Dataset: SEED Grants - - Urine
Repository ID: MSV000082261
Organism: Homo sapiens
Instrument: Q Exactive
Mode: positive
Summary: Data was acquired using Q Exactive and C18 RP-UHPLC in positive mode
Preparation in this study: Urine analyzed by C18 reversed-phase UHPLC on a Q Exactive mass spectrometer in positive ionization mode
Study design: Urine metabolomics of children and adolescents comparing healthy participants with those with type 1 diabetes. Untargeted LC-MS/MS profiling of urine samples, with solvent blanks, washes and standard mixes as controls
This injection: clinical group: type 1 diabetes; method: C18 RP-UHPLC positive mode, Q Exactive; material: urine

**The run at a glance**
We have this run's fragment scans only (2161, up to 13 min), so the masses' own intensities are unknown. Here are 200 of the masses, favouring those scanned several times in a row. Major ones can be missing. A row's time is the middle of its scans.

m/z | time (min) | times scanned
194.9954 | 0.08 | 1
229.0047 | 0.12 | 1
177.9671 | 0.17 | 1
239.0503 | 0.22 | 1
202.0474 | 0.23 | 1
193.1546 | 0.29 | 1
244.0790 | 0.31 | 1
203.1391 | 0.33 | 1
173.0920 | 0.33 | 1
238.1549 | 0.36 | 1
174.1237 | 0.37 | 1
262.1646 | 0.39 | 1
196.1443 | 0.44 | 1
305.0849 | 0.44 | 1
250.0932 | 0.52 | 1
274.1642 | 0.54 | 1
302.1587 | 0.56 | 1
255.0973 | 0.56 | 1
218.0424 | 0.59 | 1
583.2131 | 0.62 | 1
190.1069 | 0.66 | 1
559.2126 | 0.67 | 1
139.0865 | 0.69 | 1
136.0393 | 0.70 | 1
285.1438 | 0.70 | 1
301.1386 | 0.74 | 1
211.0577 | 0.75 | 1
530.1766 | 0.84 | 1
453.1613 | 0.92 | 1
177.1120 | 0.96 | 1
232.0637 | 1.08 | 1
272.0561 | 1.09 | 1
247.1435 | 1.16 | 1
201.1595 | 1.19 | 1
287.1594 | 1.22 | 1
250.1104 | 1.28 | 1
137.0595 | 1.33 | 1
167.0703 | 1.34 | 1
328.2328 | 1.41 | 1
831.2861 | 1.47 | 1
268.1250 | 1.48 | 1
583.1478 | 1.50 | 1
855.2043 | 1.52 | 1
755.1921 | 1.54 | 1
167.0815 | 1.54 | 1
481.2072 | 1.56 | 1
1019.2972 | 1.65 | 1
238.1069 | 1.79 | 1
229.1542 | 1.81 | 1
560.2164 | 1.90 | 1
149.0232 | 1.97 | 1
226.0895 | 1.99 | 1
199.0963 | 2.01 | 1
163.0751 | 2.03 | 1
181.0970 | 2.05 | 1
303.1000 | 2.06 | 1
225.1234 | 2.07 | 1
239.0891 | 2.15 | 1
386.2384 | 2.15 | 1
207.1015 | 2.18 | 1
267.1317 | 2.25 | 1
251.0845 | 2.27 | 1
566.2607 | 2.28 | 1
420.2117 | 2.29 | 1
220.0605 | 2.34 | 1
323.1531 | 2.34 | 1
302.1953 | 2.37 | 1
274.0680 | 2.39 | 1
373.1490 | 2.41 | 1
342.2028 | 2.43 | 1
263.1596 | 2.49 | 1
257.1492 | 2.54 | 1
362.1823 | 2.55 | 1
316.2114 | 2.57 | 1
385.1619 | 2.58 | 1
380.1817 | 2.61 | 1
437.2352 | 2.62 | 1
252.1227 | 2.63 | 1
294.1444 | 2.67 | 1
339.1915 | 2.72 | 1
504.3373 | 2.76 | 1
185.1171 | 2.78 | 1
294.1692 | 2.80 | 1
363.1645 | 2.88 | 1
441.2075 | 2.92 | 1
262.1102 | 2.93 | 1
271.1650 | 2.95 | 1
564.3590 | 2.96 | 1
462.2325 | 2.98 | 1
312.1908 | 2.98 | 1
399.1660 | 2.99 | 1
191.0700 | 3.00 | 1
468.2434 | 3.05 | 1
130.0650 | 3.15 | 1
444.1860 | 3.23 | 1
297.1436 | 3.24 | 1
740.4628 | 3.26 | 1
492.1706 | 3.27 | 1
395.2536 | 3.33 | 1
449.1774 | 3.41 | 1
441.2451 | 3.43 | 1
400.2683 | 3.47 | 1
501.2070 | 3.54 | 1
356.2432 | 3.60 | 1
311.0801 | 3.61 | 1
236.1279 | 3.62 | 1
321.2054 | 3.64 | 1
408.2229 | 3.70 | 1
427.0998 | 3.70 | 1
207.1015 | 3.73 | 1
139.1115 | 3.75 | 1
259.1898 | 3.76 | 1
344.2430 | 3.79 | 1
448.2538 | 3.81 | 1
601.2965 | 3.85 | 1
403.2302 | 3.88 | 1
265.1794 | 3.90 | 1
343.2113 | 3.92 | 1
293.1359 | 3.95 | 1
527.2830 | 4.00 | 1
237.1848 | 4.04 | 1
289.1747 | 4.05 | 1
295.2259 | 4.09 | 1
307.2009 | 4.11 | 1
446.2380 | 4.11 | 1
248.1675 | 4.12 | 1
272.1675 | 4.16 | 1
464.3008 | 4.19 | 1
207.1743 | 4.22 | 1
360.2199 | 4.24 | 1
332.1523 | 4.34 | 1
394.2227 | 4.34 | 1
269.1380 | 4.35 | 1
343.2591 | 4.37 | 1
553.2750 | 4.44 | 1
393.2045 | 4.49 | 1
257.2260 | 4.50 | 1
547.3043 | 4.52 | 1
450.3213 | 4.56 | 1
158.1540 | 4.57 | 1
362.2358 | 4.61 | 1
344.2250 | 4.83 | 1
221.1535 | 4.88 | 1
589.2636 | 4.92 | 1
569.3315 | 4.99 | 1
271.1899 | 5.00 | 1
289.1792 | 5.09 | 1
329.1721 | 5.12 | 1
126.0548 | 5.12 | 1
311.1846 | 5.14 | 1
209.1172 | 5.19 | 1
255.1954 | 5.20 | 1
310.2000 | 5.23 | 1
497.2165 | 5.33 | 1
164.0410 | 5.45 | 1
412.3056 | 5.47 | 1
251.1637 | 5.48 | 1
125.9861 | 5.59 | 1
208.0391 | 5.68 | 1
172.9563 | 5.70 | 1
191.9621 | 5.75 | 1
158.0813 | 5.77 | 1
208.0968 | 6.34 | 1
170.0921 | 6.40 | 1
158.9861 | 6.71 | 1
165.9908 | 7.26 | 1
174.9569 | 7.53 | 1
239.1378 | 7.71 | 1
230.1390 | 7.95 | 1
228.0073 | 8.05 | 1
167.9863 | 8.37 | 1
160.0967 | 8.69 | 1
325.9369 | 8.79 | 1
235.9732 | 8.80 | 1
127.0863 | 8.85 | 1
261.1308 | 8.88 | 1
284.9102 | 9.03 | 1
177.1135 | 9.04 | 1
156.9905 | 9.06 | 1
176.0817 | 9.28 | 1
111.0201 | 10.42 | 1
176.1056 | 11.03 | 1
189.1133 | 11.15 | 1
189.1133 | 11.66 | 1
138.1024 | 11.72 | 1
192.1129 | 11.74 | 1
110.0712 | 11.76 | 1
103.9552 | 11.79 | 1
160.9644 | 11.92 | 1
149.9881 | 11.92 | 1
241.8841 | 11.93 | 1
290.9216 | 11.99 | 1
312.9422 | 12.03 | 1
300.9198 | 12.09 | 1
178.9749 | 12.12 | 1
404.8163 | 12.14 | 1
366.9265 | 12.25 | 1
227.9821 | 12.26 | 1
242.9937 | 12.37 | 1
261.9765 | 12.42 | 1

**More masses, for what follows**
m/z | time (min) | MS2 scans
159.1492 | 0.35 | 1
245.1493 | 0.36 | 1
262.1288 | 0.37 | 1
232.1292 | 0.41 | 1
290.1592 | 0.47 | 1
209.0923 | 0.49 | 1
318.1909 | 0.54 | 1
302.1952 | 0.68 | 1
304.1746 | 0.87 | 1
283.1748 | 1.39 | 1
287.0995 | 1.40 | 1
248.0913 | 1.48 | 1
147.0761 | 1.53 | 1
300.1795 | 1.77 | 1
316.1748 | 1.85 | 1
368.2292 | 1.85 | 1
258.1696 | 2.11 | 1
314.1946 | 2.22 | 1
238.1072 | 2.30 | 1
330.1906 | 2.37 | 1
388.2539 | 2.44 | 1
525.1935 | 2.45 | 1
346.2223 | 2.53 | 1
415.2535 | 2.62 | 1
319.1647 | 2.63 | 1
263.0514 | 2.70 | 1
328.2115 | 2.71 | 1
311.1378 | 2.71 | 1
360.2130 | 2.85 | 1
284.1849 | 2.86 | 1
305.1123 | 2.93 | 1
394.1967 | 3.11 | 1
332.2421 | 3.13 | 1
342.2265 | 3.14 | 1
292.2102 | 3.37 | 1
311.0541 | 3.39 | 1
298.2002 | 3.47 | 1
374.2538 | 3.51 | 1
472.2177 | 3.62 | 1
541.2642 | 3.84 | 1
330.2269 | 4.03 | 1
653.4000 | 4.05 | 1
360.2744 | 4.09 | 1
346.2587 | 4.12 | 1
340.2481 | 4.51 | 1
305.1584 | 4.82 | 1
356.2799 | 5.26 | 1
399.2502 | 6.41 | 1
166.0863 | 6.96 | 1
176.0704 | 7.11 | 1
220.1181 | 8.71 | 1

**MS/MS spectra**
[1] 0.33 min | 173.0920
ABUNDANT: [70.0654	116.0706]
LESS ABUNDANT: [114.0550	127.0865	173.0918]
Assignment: [M+H]+ of C7H12N2O3; probably Glycyl-L-proline, NCC(=O)N1CCCC1C(=O)O or a near isomer. Estimated probability 0.88. Likely class: Carboxylic acids and derivatives.

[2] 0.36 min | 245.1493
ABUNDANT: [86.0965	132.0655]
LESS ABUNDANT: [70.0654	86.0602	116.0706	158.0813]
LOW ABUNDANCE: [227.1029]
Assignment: Fragments: 132.0655 C5H10NO3+, 86.0965 C5H12N+, 86.0602 C4H8NO+. [M+H]+ of C11H20N2O4; a weak lead is CC(C)CC(N)C(=O)N1CC(O)CC1C(=O)O or something close to it. Estimated probability 0.69. Likely class: Carboxylic acids and derivatives.

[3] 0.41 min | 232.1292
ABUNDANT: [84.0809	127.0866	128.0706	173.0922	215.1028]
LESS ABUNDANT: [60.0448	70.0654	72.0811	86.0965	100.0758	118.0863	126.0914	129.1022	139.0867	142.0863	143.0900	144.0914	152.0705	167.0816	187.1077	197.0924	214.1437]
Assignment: Precursor loses NH3 to 215.1028, CH3NO to 187.1077. Fragments: 173.0922 C7H13N2O3+, 128.0706 C6H10NO2+, 84.0809 C5H10N+. Tentatively N-acetylhomocitrulline, CC(=O)NC(CCCCNC(N)=O)C(=O)O (C9H17N3O4, [M+H]+). Estimated probability 0.55. Likely class: Carboxylic acids and derivatives.
Ranked candidates for C9H17N3O4 [M+H]+:
- N-acetylhomocitrulline, CC(=O)NC(CCCCNC(N)=O)C(=O)O 0.55
- 6-acetamido-2-(carbamoylamino)hexanoic acid, CC(=O)NCCCCC(NC(N)=O)C(=O)O 0.04
- something else 0.41

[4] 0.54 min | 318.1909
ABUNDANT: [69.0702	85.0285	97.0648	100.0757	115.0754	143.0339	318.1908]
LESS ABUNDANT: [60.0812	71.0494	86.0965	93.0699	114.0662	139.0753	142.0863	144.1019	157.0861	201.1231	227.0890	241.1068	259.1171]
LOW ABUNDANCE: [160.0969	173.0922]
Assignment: Fragments are those of a acylcarnitine. Mass fits CAR 8:1;O2, C15H27NO6, as [M+H]+. Only the carbons, unsaturation and extra oxygens of the chain are known.

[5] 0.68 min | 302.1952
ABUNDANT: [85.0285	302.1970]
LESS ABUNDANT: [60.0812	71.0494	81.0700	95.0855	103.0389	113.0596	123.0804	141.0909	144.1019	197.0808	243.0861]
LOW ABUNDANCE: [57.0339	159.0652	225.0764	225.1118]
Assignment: Assigned ions: 95.0855 C7H11+, 85.0285 C4H5O2+. CAR 8:1;O, C15H27NO5, [M+H]+; acylcarnitine by its class-specific fragments. The places of the oxygens and of any double bond are not determined.

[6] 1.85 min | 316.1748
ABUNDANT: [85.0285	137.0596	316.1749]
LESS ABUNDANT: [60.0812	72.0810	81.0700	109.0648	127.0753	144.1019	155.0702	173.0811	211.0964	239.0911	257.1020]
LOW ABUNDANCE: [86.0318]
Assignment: Assigned ions: 257.1020 C12H17O6+, 211.0964 C11H15O4+, 137.0596 C8H9O2+, 109.0648 C7H9O+, 85.0285 C4H5O2+, 60.0812 C3H10N+. [M+H]+ of CAR 8:2;O2, C15H25NO6 (rule-based lipid annotation). Only the carbons, unsaturation and extra oxygens of the chain are known.

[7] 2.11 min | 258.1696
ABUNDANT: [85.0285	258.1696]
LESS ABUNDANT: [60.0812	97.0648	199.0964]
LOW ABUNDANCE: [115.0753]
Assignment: Fragment formulas: 199.0964 C10H15O4+, 97.0648 C6H9O+, 85.0285 C4H5O2+. [M+H]+ of CAR 6:1, C13H23NO4 (rule-based lipid annotation).

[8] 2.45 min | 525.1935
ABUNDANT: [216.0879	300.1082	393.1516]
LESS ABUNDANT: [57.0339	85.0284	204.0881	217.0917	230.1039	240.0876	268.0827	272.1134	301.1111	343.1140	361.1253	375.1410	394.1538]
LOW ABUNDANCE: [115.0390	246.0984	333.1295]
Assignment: Precursor loses C5H8O4 to 393.1516. Fragments: 230.1039 C11H12N5O+, 216.0879 C10H10N5O+. Tentatively COC(=O)NC(C(=O)OC)C(O)Cc1c(C)nc2n(C)c3c(ncn3C3OC(CO)C(O)C3O)c(=O)n12 (C21H28N6O10, [M+H]+). Estimated probability 0.59. Likely class: Purine nucleosides.
Ranked candidates for C21H28N6O10 [M+H]+:
- COC(=O)NC(C(=O)OC)C(O)Cc1c(C)nc2n(C)c3c(ncn3C3OC(CO)C(O)C3O)c(=O)n12 0.59
- something else 0.41

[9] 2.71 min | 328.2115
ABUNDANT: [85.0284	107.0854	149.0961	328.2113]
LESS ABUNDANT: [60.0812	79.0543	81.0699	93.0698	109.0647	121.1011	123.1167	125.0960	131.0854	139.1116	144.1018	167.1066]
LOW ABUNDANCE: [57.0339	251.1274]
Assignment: [M+H]+ of CAR 10:2;O, C17H29NO5 (rule-based lipid annotation).

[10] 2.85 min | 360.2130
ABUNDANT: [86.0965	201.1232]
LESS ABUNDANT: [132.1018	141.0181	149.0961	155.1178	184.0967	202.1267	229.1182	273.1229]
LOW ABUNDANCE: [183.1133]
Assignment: Fragment formulas: 229.1182 C10H17N2O4+, 201.1232 C9H17N2O3+, 86.0965 C5H12N+. [M+H]+ of C16H29N3O6; a weak lead is Asp-Ile-Ile, CCC(C)C(NC(=O)C(NC(=O)C(N)CC(=O)O)C(C)CC)C(=O)O or something close to it. Estimated probability 0.51.

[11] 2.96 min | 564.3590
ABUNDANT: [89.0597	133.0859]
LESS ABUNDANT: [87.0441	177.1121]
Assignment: Assigned product ions: 133.0859 C6H13O3+, 89.0597 C4H9O2+. [M+NH4]+ of dodecaethylene glycol (C24H50O13); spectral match. OCCOCCOCCOCCOCCOCCOCCOCCOCCOCCOCCOCCO. Belongs to Organooxygen compounds.

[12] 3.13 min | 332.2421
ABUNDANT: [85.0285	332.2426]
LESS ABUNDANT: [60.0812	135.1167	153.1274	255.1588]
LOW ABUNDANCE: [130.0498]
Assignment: Fragment formulas: 255.1588 C14H23O4+, 85.0285 C4H5O2+. [M+H]+ of CAR 10:0;O, C17H33NO5 (rule-based lipid annotation). Only the carbons, unsaturation and extra oxygens of the chain are known.

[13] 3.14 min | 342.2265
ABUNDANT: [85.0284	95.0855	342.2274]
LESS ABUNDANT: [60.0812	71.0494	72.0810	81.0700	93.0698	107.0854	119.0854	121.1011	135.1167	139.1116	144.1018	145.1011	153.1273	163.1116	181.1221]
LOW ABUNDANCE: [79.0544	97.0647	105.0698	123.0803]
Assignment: Assigned ions: 95.0855 C7H11+, 85.0284 C4H5O2+. Lipid: CAR 11:2;O (C18H31NO5, [M+H]+). Only the carbons, unsaturation and extra oxygens of the chain are known.

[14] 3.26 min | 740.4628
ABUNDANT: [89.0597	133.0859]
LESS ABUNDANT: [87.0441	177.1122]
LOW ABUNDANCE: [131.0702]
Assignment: Peaks explained: 133.0859 C6H13O3+, 89.0597 C4H9O2+. [M+NH4]+ of C32H66O17, probably HO-PEG16-OH, OCCOCCOCCOCCOCCOCCOCCOCCOCCOCCOCCOCCOCCOCCOCCOCCO. Estimated probability 0.84. Likely class: Organooxygen compounds.
Ranked candidates for C32H66O17 [M+NH4]+:
- HO-PEG16-OH, OCCOCCOCCOCCOCCOCCOCCOCCOCCOCCOCCOCCOCCOCCOCCOCCO 0.84
- something else 0.16

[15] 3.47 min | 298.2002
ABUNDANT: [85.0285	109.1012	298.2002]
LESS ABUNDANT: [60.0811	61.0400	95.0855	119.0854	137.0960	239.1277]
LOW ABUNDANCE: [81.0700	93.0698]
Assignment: Level 3: CAR 9:2 | C16H27NO4 | [M+H]+. Double-bond position and branching are not determined.

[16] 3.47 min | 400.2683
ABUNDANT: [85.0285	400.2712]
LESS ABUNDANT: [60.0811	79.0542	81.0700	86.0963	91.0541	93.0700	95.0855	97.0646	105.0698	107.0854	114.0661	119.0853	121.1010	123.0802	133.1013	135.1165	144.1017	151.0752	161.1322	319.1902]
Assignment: Fragments: 119.0853 C9H11+, 85.0285 C4H5O2+, 60.0811 C3H10N+. CAR 14:2;O2, C21H37NO6, [M+H]+; acylcarnitine by its class-specific fragments. The places of the oxygens and of any double bond are not determined.

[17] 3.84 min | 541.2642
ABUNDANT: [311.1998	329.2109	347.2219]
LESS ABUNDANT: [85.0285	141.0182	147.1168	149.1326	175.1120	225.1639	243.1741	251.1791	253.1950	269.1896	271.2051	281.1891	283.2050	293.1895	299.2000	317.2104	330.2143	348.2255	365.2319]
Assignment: Precursor loses C6H8O6 to 365.2319. Peaks explained: 347.2219 C21H31O4+, 329.2109 C21H29O3+. [M+H]+ of C27H40O11; a weak lead is CC12CCC(OC3OC(C(=O)O)C(O)C(O)C3O)CC1CCC1C2C(=O)CC2(C)C1CCC2(O)C(=O)CO or something close to it. Estimated probability 0.52. Likely class: Steroids and steroid derivatives.
Ranked candidates for C27H40O11 [M+H]+:
- CC12CCC(OC3OC(C(=O)O)C(O)C(O)C3O)CC1CCC1C2C(=O)CC2(C)C1CCC2(O)C(=O)CO 0.33
- CC12CCC(O)CC1CCC1C2C(=O)CC2(C)C1CCC2(O)C(=O)COC1OC(C(=O)O)C(O)C(O)C1O 0.23
- something else 0.44

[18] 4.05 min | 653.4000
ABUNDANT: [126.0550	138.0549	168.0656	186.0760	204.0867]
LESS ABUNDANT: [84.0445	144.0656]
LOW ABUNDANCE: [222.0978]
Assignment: Peaks explained: 204.0867 C8H14NO5+, 138.0549 C7H8NO2+. [M+H]+ of C34H56N2O10; a weak lead is CC(=O)NC1C(OC2CCC3(C)C(C2)CC(O)C2C3CCC3(C)C(C(C)CCC(=O)NCC(=O)O)CCC23)OC(CO)C(O)C1O or something close to it. Estimated probability 0.51. Likely class: Steroids and steroid derivatives.

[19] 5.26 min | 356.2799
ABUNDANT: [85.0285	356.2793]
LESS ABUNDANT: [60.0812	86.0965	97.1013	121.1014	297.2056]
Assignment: Assigned product ions: 297.2056 C17H29O4+, 121.1014 C9H13+, 97.1013 C7H13+, 86.0965 C5H12N+, 85.0285 C4H5O2+, 60.0812 C3H10N+. Level 3: CAR 13:1 | C20H37NO4 | [M+H]+.

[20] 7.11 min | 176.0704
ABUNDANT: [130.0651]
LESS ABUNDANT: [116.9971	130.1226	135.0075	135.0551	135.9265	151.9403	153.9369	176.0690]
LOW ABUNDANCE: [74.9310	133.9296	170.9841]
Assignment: Precursor loses CH2O2 to 130.0651. [M+H]+ of C10H9NO2, probably Indole-3-acetic acid, O=C(O)Cc1c[nH]c2ccccc12. Estimated probability 0.77. Likely class: Indoles and derivatives.
Ranked candidates for C10H9NO2 [M+H]+:
- Indole-3-acetic acid, O=C(O)Cc1c[nH]c2ccccc12 0.77
- something else 0.23

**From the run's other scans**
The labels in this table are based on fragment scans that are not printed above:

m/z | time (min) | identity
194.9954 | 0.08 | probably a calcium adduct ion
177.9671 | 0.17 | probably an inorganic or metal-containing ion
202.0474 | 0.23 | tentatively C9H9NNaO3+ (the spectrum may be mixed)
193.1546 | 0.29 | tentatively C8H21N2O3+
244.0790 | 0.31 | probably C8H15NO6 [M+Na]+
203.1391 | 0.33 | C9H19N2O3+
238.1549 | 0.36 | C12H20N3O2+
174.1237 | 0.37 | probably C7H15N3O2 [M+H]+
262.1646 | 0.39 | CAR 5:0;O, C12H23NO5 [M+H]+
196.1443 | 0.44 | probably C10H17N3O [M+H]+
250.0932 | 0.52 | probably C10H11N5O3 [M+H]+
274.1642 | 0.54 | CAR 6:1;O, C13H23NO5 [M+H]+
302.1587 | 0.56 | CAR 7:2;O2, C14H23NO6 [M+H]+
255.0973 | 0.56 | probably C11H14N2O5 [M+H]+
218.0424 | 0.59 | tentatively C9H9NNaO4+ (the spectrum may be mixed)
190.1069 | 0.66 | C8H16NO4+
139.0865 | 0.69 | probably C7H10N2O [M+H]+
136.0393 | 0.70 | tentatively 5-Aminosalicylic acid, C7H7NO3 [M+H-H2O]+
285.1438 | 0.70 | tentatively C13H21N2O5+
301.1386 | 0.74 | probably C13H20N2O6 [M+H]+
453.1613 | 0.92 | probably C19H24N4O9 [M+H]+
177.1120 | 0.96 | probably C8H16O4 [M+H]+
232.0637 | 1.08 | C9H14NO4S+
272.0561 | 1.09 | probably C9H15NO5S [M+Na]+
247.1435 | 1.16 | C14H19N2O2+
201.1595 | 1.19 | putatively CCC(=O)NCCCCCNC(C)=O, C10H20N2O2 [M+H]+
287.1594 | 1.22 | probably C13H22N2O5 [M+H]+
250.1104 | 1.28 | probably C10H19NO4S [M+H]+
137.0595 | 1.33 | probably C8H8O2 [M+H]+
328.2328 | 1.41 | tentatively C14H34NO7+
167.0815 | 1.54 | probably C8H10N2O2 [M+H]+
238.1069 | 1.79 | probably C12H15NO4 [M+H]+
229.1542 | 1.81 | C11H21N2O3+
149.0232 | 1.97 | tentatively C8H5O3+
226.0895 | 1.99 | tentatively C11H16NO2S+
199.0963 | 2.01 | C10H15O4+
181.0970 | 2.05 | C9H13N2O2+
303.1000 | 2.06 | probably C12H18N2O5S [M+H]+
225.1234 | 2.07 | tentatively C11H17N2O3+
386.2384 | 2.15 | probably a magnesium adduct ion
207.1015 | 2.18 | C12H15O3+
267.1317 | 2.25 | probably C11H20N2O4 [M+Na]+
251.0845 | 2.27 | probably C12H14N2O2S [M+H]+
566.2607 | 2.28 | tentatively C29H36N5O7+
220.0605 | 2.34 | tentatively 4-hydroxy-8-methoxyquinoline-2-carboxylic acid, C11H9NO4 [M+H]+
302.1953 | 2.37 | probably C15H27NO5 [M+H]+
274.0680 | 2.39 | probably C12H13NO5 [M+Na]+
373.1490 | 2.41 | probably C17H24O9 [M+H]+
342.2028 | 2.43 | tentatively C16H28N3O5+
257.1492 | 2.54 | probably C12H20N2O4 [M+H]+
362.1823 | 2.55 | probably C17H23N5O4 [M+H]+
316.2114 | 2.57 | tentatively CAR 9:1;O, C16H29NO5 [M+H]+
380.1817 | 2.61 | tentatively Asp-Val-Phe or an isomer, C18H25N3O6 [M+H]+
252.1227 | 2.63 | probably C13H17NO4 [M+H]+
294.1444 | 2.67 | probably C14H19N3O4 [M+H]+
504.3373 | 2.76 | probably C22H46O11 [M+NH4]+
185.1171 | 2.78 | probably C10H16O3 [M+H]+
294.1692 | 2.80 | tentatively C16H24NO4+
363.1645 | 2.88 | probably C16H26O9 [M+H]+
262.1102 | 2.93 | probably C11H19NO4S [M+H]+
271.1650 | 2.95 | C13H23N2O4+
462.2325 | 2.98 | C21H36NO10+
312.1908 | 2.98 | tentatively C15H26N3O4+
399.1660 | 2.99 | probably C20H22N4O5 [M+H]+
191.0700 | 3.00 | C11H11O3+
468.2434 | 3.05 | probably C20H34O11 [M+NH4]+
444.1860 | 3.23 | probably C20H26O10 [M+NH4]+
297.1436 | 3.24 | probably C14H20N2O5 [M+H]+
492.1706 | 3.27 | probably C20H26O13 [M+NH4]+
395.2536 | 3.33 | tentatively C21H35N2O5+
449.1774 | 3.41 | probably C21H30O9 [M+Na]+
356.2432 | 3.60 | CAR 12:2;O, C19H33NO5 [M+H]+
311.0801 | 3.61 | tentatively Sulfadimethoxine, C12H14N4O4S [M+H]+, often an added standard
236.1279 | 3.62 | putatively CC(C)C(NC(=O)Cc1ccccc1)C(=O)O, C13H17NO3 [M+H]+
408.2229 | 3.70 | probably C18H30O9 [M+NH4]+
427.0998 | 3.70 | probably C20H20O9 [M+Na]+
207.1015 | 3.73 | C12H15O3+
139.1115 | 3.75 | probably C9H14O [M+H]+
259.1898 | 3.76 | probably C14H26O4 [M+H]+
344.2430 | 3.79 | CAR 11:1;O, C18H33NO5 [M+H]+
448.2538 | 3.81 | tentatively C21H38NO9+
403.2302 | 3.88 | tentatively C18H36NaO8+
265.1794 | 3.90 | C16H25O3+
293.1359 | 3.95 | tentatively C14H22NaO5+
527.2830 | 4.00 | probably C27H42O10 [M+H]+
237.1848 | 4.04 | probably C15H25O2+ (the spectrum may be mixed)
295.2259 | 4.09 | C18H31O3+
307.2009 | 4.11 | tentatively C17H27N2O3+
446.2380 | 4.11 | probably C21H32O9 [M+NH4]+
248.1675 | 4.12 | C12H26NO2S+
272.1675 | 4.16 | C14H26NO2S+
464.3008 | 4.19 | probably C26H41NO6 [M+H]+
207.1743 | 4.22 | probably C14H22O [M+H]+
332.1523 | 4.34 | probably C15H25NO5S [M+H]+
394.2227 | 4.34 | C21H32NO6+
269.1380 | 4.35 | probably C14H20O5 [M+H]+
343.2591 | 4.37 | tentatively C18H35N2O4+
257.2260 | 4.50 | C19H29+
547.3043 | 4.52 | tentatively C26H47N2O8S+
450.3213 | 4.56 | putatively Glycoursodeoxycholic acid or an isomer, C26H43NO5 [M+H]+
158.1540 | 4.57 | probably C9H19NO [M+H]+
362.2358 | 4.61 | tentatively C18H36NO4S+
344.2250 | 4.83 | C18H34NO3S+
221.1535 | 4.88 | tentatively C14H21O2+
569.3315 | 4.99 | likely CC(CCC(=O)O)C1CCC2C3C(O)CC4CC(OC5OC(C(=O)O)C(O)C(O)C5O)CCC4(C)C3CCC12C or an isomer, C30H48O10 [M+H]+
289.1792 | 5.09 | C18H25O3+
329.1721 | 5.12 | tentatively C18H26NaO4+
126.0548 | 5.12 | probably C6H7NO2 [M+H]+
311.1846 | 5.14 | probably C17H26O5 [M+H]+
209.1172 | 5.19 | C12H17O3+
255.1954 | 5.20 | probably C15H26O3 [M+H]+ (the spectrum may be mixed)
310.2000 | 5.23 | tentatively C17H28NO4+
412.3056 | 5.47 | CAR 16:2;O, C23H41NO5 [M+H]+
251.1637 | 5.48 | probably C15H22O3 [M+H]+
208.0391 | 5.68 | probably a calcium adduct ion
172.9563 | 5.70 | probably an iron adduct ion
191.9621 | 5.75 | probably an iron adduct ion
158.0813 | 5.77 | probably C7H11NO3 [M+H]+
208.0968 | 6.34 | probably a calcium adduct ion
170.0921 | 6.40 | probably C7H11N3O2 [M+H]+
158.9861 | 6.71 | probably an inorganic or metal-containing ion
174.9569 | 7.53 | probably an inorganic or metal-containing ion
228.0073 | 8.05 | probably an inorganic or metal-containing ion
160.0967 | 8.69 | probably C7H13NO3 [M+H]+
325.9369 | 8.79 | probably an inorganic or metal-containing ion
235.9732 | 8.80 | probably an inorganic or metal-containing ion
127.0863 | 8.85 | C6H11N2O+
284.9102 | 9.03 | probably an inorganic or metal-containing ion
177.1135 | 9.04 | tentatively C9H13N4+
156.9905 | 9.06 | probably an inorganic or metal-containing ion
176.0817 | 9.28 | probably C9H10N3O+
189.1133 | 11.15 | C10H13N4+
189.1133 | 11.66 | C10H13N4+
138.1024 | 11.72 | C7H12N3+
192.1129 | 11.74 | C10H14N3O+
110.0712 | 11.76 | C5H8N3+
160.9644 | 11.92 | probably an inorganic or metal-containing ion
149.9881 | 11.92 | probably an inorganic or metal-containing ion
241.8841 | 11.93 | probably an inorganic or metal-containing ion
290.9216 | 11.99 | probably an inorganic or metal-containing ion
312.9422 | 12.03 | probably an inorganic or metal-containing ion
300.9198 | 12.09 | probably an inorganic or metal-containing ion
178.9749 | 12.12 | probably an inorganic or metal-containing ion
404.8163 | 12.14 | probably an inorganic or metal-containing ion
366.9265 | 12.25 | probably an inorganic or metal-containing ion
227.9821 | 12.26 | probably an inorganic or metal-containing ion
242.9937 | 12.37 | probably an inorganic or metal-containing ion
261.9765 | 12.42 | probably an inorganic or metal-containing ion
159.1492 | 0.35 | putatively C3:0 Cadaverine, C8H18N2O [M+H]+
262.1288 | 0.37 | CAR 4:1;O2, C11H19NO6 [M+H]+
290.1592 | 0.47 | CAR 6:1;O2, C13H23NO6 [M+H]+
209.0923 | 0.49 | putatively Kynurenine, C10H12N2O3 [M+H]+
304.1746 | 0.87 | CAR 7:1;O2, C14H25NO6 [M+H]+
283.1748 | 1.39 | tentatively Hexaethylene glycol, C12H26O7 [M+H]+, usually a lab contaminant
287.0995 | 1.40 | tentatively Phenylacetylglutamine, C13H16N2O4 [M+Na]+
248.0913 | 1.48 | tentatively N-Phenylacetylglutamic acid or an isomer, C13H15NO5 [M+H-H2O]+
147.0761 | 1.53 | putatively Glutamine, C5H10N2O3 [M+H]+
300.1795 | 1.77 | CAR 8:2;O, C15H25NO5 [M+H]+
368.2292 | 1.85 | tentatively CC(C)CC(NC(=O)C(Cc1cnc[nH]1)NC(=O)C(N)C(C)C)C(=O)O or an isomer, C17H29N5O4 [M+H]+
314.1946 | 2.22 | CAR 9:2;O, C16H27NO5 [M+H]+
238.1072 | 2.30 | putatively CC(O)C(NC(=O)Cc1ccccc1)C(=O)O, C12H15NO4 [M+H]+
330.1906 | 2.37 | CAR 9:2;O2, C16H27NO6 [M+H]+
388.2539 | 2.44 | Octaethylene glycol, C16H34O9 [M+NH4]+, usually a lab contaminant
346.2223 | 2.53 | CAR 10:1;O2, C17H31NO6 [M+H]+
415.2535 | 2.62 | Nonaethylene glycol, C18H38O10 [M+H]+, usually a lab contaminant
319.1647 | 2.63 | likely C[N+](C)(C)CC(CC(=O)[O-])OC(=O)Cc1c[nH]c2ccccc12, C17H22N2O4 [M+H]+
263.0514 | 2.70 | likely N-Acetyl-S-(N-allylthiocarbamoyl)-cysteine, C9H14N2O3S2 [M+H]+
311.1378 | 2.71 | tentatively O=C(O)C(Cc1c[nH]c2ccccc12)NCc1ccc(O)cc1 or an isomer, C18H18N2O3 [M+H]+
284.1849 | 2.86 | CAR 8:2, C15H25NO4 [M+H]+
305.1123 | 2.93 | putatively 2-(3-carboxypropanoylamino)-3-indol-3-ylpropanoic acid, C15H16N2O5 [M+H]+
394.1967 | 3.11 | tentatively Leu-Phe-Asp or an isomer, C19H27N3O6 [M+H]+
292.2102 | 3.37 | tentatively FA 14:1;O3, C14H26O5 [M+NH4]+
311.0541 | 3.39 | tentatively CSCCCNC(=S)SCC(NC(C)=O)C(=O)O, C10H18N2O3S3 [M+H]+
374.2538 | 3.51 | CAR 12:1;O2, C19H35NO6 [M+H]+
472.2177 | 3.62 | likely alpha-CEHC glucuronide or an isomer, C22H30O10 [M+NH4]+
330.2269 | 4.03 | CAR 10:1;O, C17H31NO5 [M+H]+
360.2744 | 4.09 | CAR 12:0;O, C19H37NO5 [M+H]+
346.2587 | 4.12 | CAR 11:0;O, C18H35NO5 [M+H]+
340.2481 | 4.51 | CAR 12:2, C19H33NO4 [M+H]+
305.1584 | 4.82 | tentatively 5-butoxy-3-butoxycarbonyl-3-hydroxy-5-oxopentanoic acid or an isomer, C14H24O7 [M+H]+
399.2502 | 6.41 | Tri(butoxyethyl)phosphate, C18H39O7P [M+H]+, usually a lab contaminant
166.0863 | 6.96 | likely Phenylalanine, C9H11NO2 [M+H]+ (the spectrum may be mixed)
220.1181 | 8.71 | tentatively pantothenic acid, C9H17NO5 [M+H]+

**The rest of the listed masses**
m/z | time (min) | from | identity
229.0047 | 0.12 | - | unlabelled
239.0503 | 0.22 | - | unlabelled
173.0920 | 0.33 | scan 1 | likely Glycyl-L-proline or an isomer, C7H12N2O3 [M+H]+
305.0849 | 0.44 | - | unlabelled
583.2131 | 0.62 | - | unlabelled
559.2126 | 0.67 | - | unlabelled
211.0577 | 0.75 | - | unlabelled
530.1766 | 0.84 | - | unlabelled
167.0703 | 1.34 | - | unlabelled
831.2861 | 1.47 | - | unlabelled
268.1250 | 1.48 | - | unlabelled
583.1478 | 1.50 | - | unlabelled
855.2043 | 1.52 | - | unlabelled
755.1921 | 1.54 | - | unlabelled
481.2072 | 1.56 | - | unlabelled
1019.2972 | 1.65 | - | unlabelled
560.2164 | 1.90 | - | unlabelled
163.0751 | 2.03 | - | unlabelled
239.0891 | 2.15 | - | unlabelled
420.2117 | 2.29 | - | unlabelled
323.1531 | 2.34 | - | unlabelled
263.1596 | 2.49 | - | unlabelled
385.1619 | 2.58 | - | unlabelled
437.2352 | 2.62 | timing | probably [M+Na]+ of the molecule that gives 415.2535 (Nonaethylene glycol), usually a lab contaminant
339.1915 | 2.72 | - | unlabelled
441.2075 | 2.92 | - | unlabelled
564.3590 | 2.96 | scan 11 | putatively dodecaethylene glycol, C24H50O13 [M+NH4]+, usually a lab contaminant
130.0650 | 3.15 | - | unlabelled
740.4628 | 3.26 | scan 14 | likely HO-PEG16-OH, C32H66O17 [M+NH4]+, usually a lab contaminant
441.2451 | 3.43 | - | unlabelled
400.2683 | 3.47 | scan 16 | CAR 14:2;O2, C21H37NO6 [M+H]+
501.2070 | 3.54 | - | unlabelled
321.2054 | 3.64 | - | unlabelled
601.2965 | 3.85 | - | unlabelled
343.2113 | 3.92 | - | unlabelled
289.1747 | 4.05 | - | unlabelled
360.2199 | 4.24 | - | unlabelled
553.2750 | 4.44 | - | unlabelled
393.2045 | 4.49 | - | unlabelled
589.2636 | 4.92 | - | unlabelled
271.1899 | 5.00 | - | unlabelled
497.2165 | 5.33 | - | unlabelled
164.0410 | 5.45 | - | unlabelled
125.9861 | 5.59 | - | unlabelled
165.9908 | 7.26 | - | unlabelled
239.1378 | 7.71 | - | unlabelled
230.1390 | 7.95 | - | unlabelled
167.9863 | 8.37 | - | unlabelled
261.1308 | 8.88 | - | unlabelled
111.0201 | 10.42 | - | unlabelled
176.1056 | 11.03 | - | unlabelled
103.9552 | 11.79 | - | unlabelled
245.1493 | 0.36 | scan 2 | tentatively CC(C)CC(N)C(=O)N1CC(O)CC1C(=O)O or an isomer, C11H20N2O4 [M+H]+
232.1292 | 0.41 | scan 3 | tentatively N-acetylhomocitrulline, C9H17N3O4 [M+H]+
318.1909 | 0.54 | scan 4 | CAR 8:1;O2, C15H27NO6 [M+H]+
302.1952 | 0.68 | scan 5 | CAR 8:1;O, C15H27NO5 [M+H]+
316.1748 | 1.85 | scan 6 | CAR 8:2;O2, C15H25NO6 [M+H]+
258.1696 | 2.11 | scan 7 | CAR 6:1, C13H23NO4 [M+H]+
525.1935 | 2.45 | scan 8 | tentatively COC(=O)NC(C(=O)OC)C(O)Cc1c(C)nc2n(C)c3c(ncn3C3OC(CO)C(O)C3O)c(=O)n12, C21H28N6O10 [M+H]+
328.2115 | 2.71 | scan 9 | CAR 10:2;O, C17H29NO5 [M+H]+
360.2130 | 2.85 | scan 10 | tentatively Asp-Ile-Ile or an isomer, C16H29N3O6 [M+H]+
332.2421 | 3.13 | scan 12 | CAR 10:0;O, C17H33NO5 [M+H]+
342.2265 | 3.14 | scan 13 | CAR 11:2;O, C18H31NO5 [M+H]+
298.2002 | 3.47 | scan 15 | CAR 9:2, C16H27NO4 [M+H]+
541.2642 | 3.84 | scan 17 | tentatively CC12CCC(OC3OC(C(=O)O)C(O)C(O)C3O)CC1CCC1C2C(=O)CC2(C)C1CCC2(O)C(=O)CO or an isomer, C27H40O11 [M+H]+
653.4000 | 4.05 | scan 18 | tentatively CC(=O)NC1C(OC2CCC3(C)C(C2)CC(O)C2C3CCC3(C)C(C(C)CCC(=O)NCC(=O)O)CCC23)OC(CO)C(O)C1O or an isomer, C34H56N2O10 [M+H]+
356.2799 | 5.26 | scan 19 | CAR 13:1, C20H37NO4 [M+H]+
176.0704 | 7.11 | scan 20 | likely Indole-3-acetic acid, C10H9NO2 [M+H]+

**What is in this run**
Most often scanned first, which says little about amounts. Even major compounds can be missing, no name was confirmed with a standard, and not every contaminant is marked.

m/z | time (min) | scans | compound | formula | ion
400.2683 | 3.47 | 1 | CAR 14:2;O2 | C21H37NO6 | [M+H]+
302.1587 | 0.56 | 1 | CAR 7:2;O2 | C14H23NO6 | [M+H]+
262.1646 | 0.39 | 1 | CAR 5:0;O | C12H23NO5 | [M+H]+
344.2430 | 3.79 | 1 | CAR 11:1;O | C18H33NO5 | [M+H]+
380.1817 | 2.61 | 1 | tentatively Asp-Val-Phe or an isomer | C18H25N3O6 | [M+H]+
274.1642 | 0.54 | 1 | CAR 6:1;O | C13H23NO5 | [M+H]+
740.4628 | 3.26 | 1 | likely HO-PEG16-OH, usually a lab contaminant | C32H66O17 | [M+NH4]+
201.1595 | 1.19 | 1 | putatively CCC(=O)NCCCCCNC(C)=O | C10H20N2O2 | [M+H]+
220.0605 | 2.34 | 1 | tentatively 4-hydroxy-8-methoxyquinoline-2-carboxylic acid | C11H9NO4 | [M+H]+
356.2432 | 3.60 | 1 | CAR 12:2;O | C19H33NO5 | [M+H]+
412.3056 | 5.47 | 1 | CAR 16:2;O | C23H41NO5 | [M+H]+
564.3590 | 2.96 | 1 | putatively dodecaethylene glycol, usually a lab contaminant | C24H50O13 | [M+NH4]+
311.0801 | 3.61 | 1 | tentatively Sulfadimethoxine, often an added standard | C12H14N4O4S | [M+H]+
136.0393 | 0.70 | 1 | tentatively 5-Aminosalicylic acid | C7H7NO3 | [M+H-H2O]+
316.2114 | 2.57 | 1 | tentatively CAR 9:1;O | C16H29NO5 | [M+H]+
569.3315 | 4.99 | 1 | likely CC(CCC(=O)O)C1CCC2C3C(O)CC4CC(OC5OC(C(=O)O)C(O)C(O)C5O)CCC4(C)C3CCC12C or an isomer | C30H48O10 | [M+H]+
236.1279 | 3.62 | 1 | putatively CC(C)C(NC(=O)Cc1ccccc1)C(=O)O | C13H17NO3 | [M+H]+
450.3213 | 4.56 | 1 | putatively Glycoursodeoxycholic acid or an isomer | C26H43NO5 | [M+H]+
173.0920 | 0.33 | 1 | likely Glycyl-L-proline or an isomer | C7H12N2O3 | [M+H]+
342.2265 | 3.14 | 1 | CAR 11:2;O | C18H31NO5 | [M+H]+
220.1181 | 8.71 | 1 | tentatively pantothenic acid | C9H17NO5 | [M+H]+
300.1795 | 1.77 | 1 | CAR 8:2;O | C15H25NO5 | [M+H]+
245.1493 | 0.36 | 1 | tentatively CC(C)CC(N)C(=O)N1CC(O)CC1C(=O)O or an isomer | C11H20N2O4 | [M+H]+
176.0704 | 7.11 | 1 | likely Indole-3-acetic acid | C10H9NO2 | [M+H]+
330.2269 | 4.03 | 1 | CAR 10:1;O | C17H31NO5 | [M+H]+
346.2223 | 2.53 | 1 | CAR 10:1;O2 | C17H31NO6 | [M+H]+
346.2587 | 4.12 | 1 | CAR 11:0;O | C18H35NO5 | [M+H]+
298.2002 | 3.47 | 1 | CAR 9:2 | C16H27NO4 | [M+H]+
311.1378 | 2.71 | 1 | tentatively O=C(O)C(Cc1c[nH]c2ccccc12)NCc1ccc(O)cc1 or an isomer | C18H18N2O3 | [M+H]+
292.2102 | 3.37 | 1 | tentatively FA 14:1;O3 | C14H26O5 | [M+NH4]+
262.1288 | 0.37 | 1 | CAR 4:1;O2 | C11H19NO6 | [M+H]+
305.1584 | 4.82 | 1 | tentatively 5-butoxy-3-butoxycarbonyl-3-hydroxy-5-oxopentanoic acid or an isomer | C14H24O7 | [M+H]+
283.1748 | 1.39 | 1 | tentatively Hexaethylene glycol, usually a lab contaminant | C12H26O7 | [M+H]+
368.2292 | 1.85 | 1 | tentatively CC(C)CC(NC(=O)C(Cc1cnc[nH]1)NC(=O)C(N)C(C)C)C(=O)O or an isomer | C17H29N5O4 | [M+H]+
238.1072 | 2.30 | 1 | putatively CC(O)C(NC(=O)Cc1ccccc1)C(=O)O | C12H15NO4 | [M+H]+
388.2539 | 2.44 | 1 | Octaethylene glycol, usually a lab contaminant | C16H34O9 | [M+NH4]+
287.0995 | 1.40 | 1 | tentatively Phenylacetylglutamine | C13H16N2O4 | [M+Na]+
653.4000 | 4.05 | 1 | tentatively CC(=O)NC1C(OC2CCC3(C)C(C2)CC(O)C2C3CCC3(C)C(C(C)CCC(=O)NCC(=O)O)CCC23)OC(CO)C(O)C1O or an isomer | C34H56N2O10 | [M+H]+
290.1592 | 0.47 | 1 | CAR 6:1;O2 | C13H23NO6 | [M+H]+
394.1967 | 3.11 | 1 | tentatively Leu-Phe-Asp or an isomer | C19H27N3O6 | [M+H]+
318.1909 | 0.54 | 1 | CAR 8:1;O2 | C15H27NO6 | [M+H]+
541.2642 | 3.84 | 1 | tentatively CC12CCC(OC3OC(C(=O)O)C(O)C(O)C3O)CC1CCC1C2C(=O)CC2(C)C1CCC2(O)C(=O)CO or an isomer | C27H40O11 | [M+H]+
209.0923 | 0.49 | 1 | putatively Kynurenine | C10H12N2O3 | [M+H]+
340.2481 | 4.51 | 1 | CAR 12:2 | C19H33NO4 | [M+H]+
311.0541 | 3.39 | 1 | tentatively CSCCCNC(=S)SCC(NC(C)=O)C(=O)O | C10H18N2O3S3 | [M+H]+
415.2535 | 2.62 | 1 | Nonaethylene glycol, usually a lab contaminant | C18H38O10 | [M+H]+
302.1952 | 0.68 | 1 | CAR 8:1;O | C15H27NO5 | [M+H]+
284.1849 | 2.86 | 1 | CAR 8:2 | C15H25NO4 | [M+H]+
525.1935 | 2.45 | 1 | tentatively COC(=O)NC(C(=O)OC)C(O)Cc1c(C)nc2n(C)c3c(ncn3C3OC(CO)C(O)C3O)c(=O)n12 | C21H28N6O10 | [M+H]+
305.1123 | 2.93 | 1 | putatively 2-(3-carboxypropanoylamino)-3-indol-3-ylpropanoic acid | C15H16N2O5 | [M+H]+
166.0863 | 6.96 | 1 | likely Phenylalanine (the spectrum may be mixed) | C9H11NO2 | [M+H]+
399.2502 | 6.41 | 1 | Tri(butoxyethyl)phosphate, usually a lab contaminant | C18H39O7P | [M+H]+
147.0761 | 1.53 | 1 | putatively Glutamine | C5H10N2O3 | [M+H]+
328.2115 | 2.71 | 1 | CAR 10:2;O | C17H29NO5 | [M+H]+
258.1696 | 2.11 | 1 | CAR 6:1 | C13H23NO4 | [M+H]+
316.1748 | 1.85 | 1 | CAR 8:2;O2 | C15H25NO6 | [M+H]+
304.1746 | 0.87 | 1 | CAR 7:1;O2 | C14H25NO6 | [M+H]+
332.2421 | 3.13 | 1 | CAR 10:0;O | C17H33NO5 | [M+H]+
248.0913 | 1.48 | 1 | tentatively N-Phenylacetylglutamic acid or an isomer | C13H15NO5 | [M+H-H2O]+
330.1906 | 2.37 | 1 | CAR 9:2;O2 | C16H27NO6 | [M+H]+
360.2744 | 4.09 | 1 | CAR 12:0;O | C19H37NO5 | [M+H]+
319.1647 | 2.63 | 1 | likely C[N+](C)(C)CC(CC(=O)[O-])OC(=O)Cc1c[nH]c2ccccc12 | C17H22N2O4 | [M+H]+
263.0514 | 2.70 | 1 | likely N-Acetyl-S-(N-allylthiocarbamoyl)-cysteine | C9H14N2O3S2 | [M+H]+
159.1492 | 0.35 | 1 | putatively C3:0 Cadaverine | C8H18N2O | [M+H]+
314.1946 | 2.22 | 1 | CAR 9:2;O | C16H27NO5 | [M+H]+
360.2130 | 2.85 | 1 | tentatively Asp-Ile-Ile or an isomer | C16H29N3O6 | [M+H]+
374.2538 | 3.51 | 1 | CAR 12:1;O2 | C19H35NO6 | [M+H]+
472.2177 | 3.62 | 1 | likely alpha-CEHC glucuronide or an isomer | C22H30O10 | [M+NH4]+
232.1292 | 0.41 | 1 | tentatively N-acetylhomocitrulline | C9H17N3O4 | [M+H]+
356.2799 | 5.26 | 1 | CAR 13:1 | C20H37NO4 | [M+H]+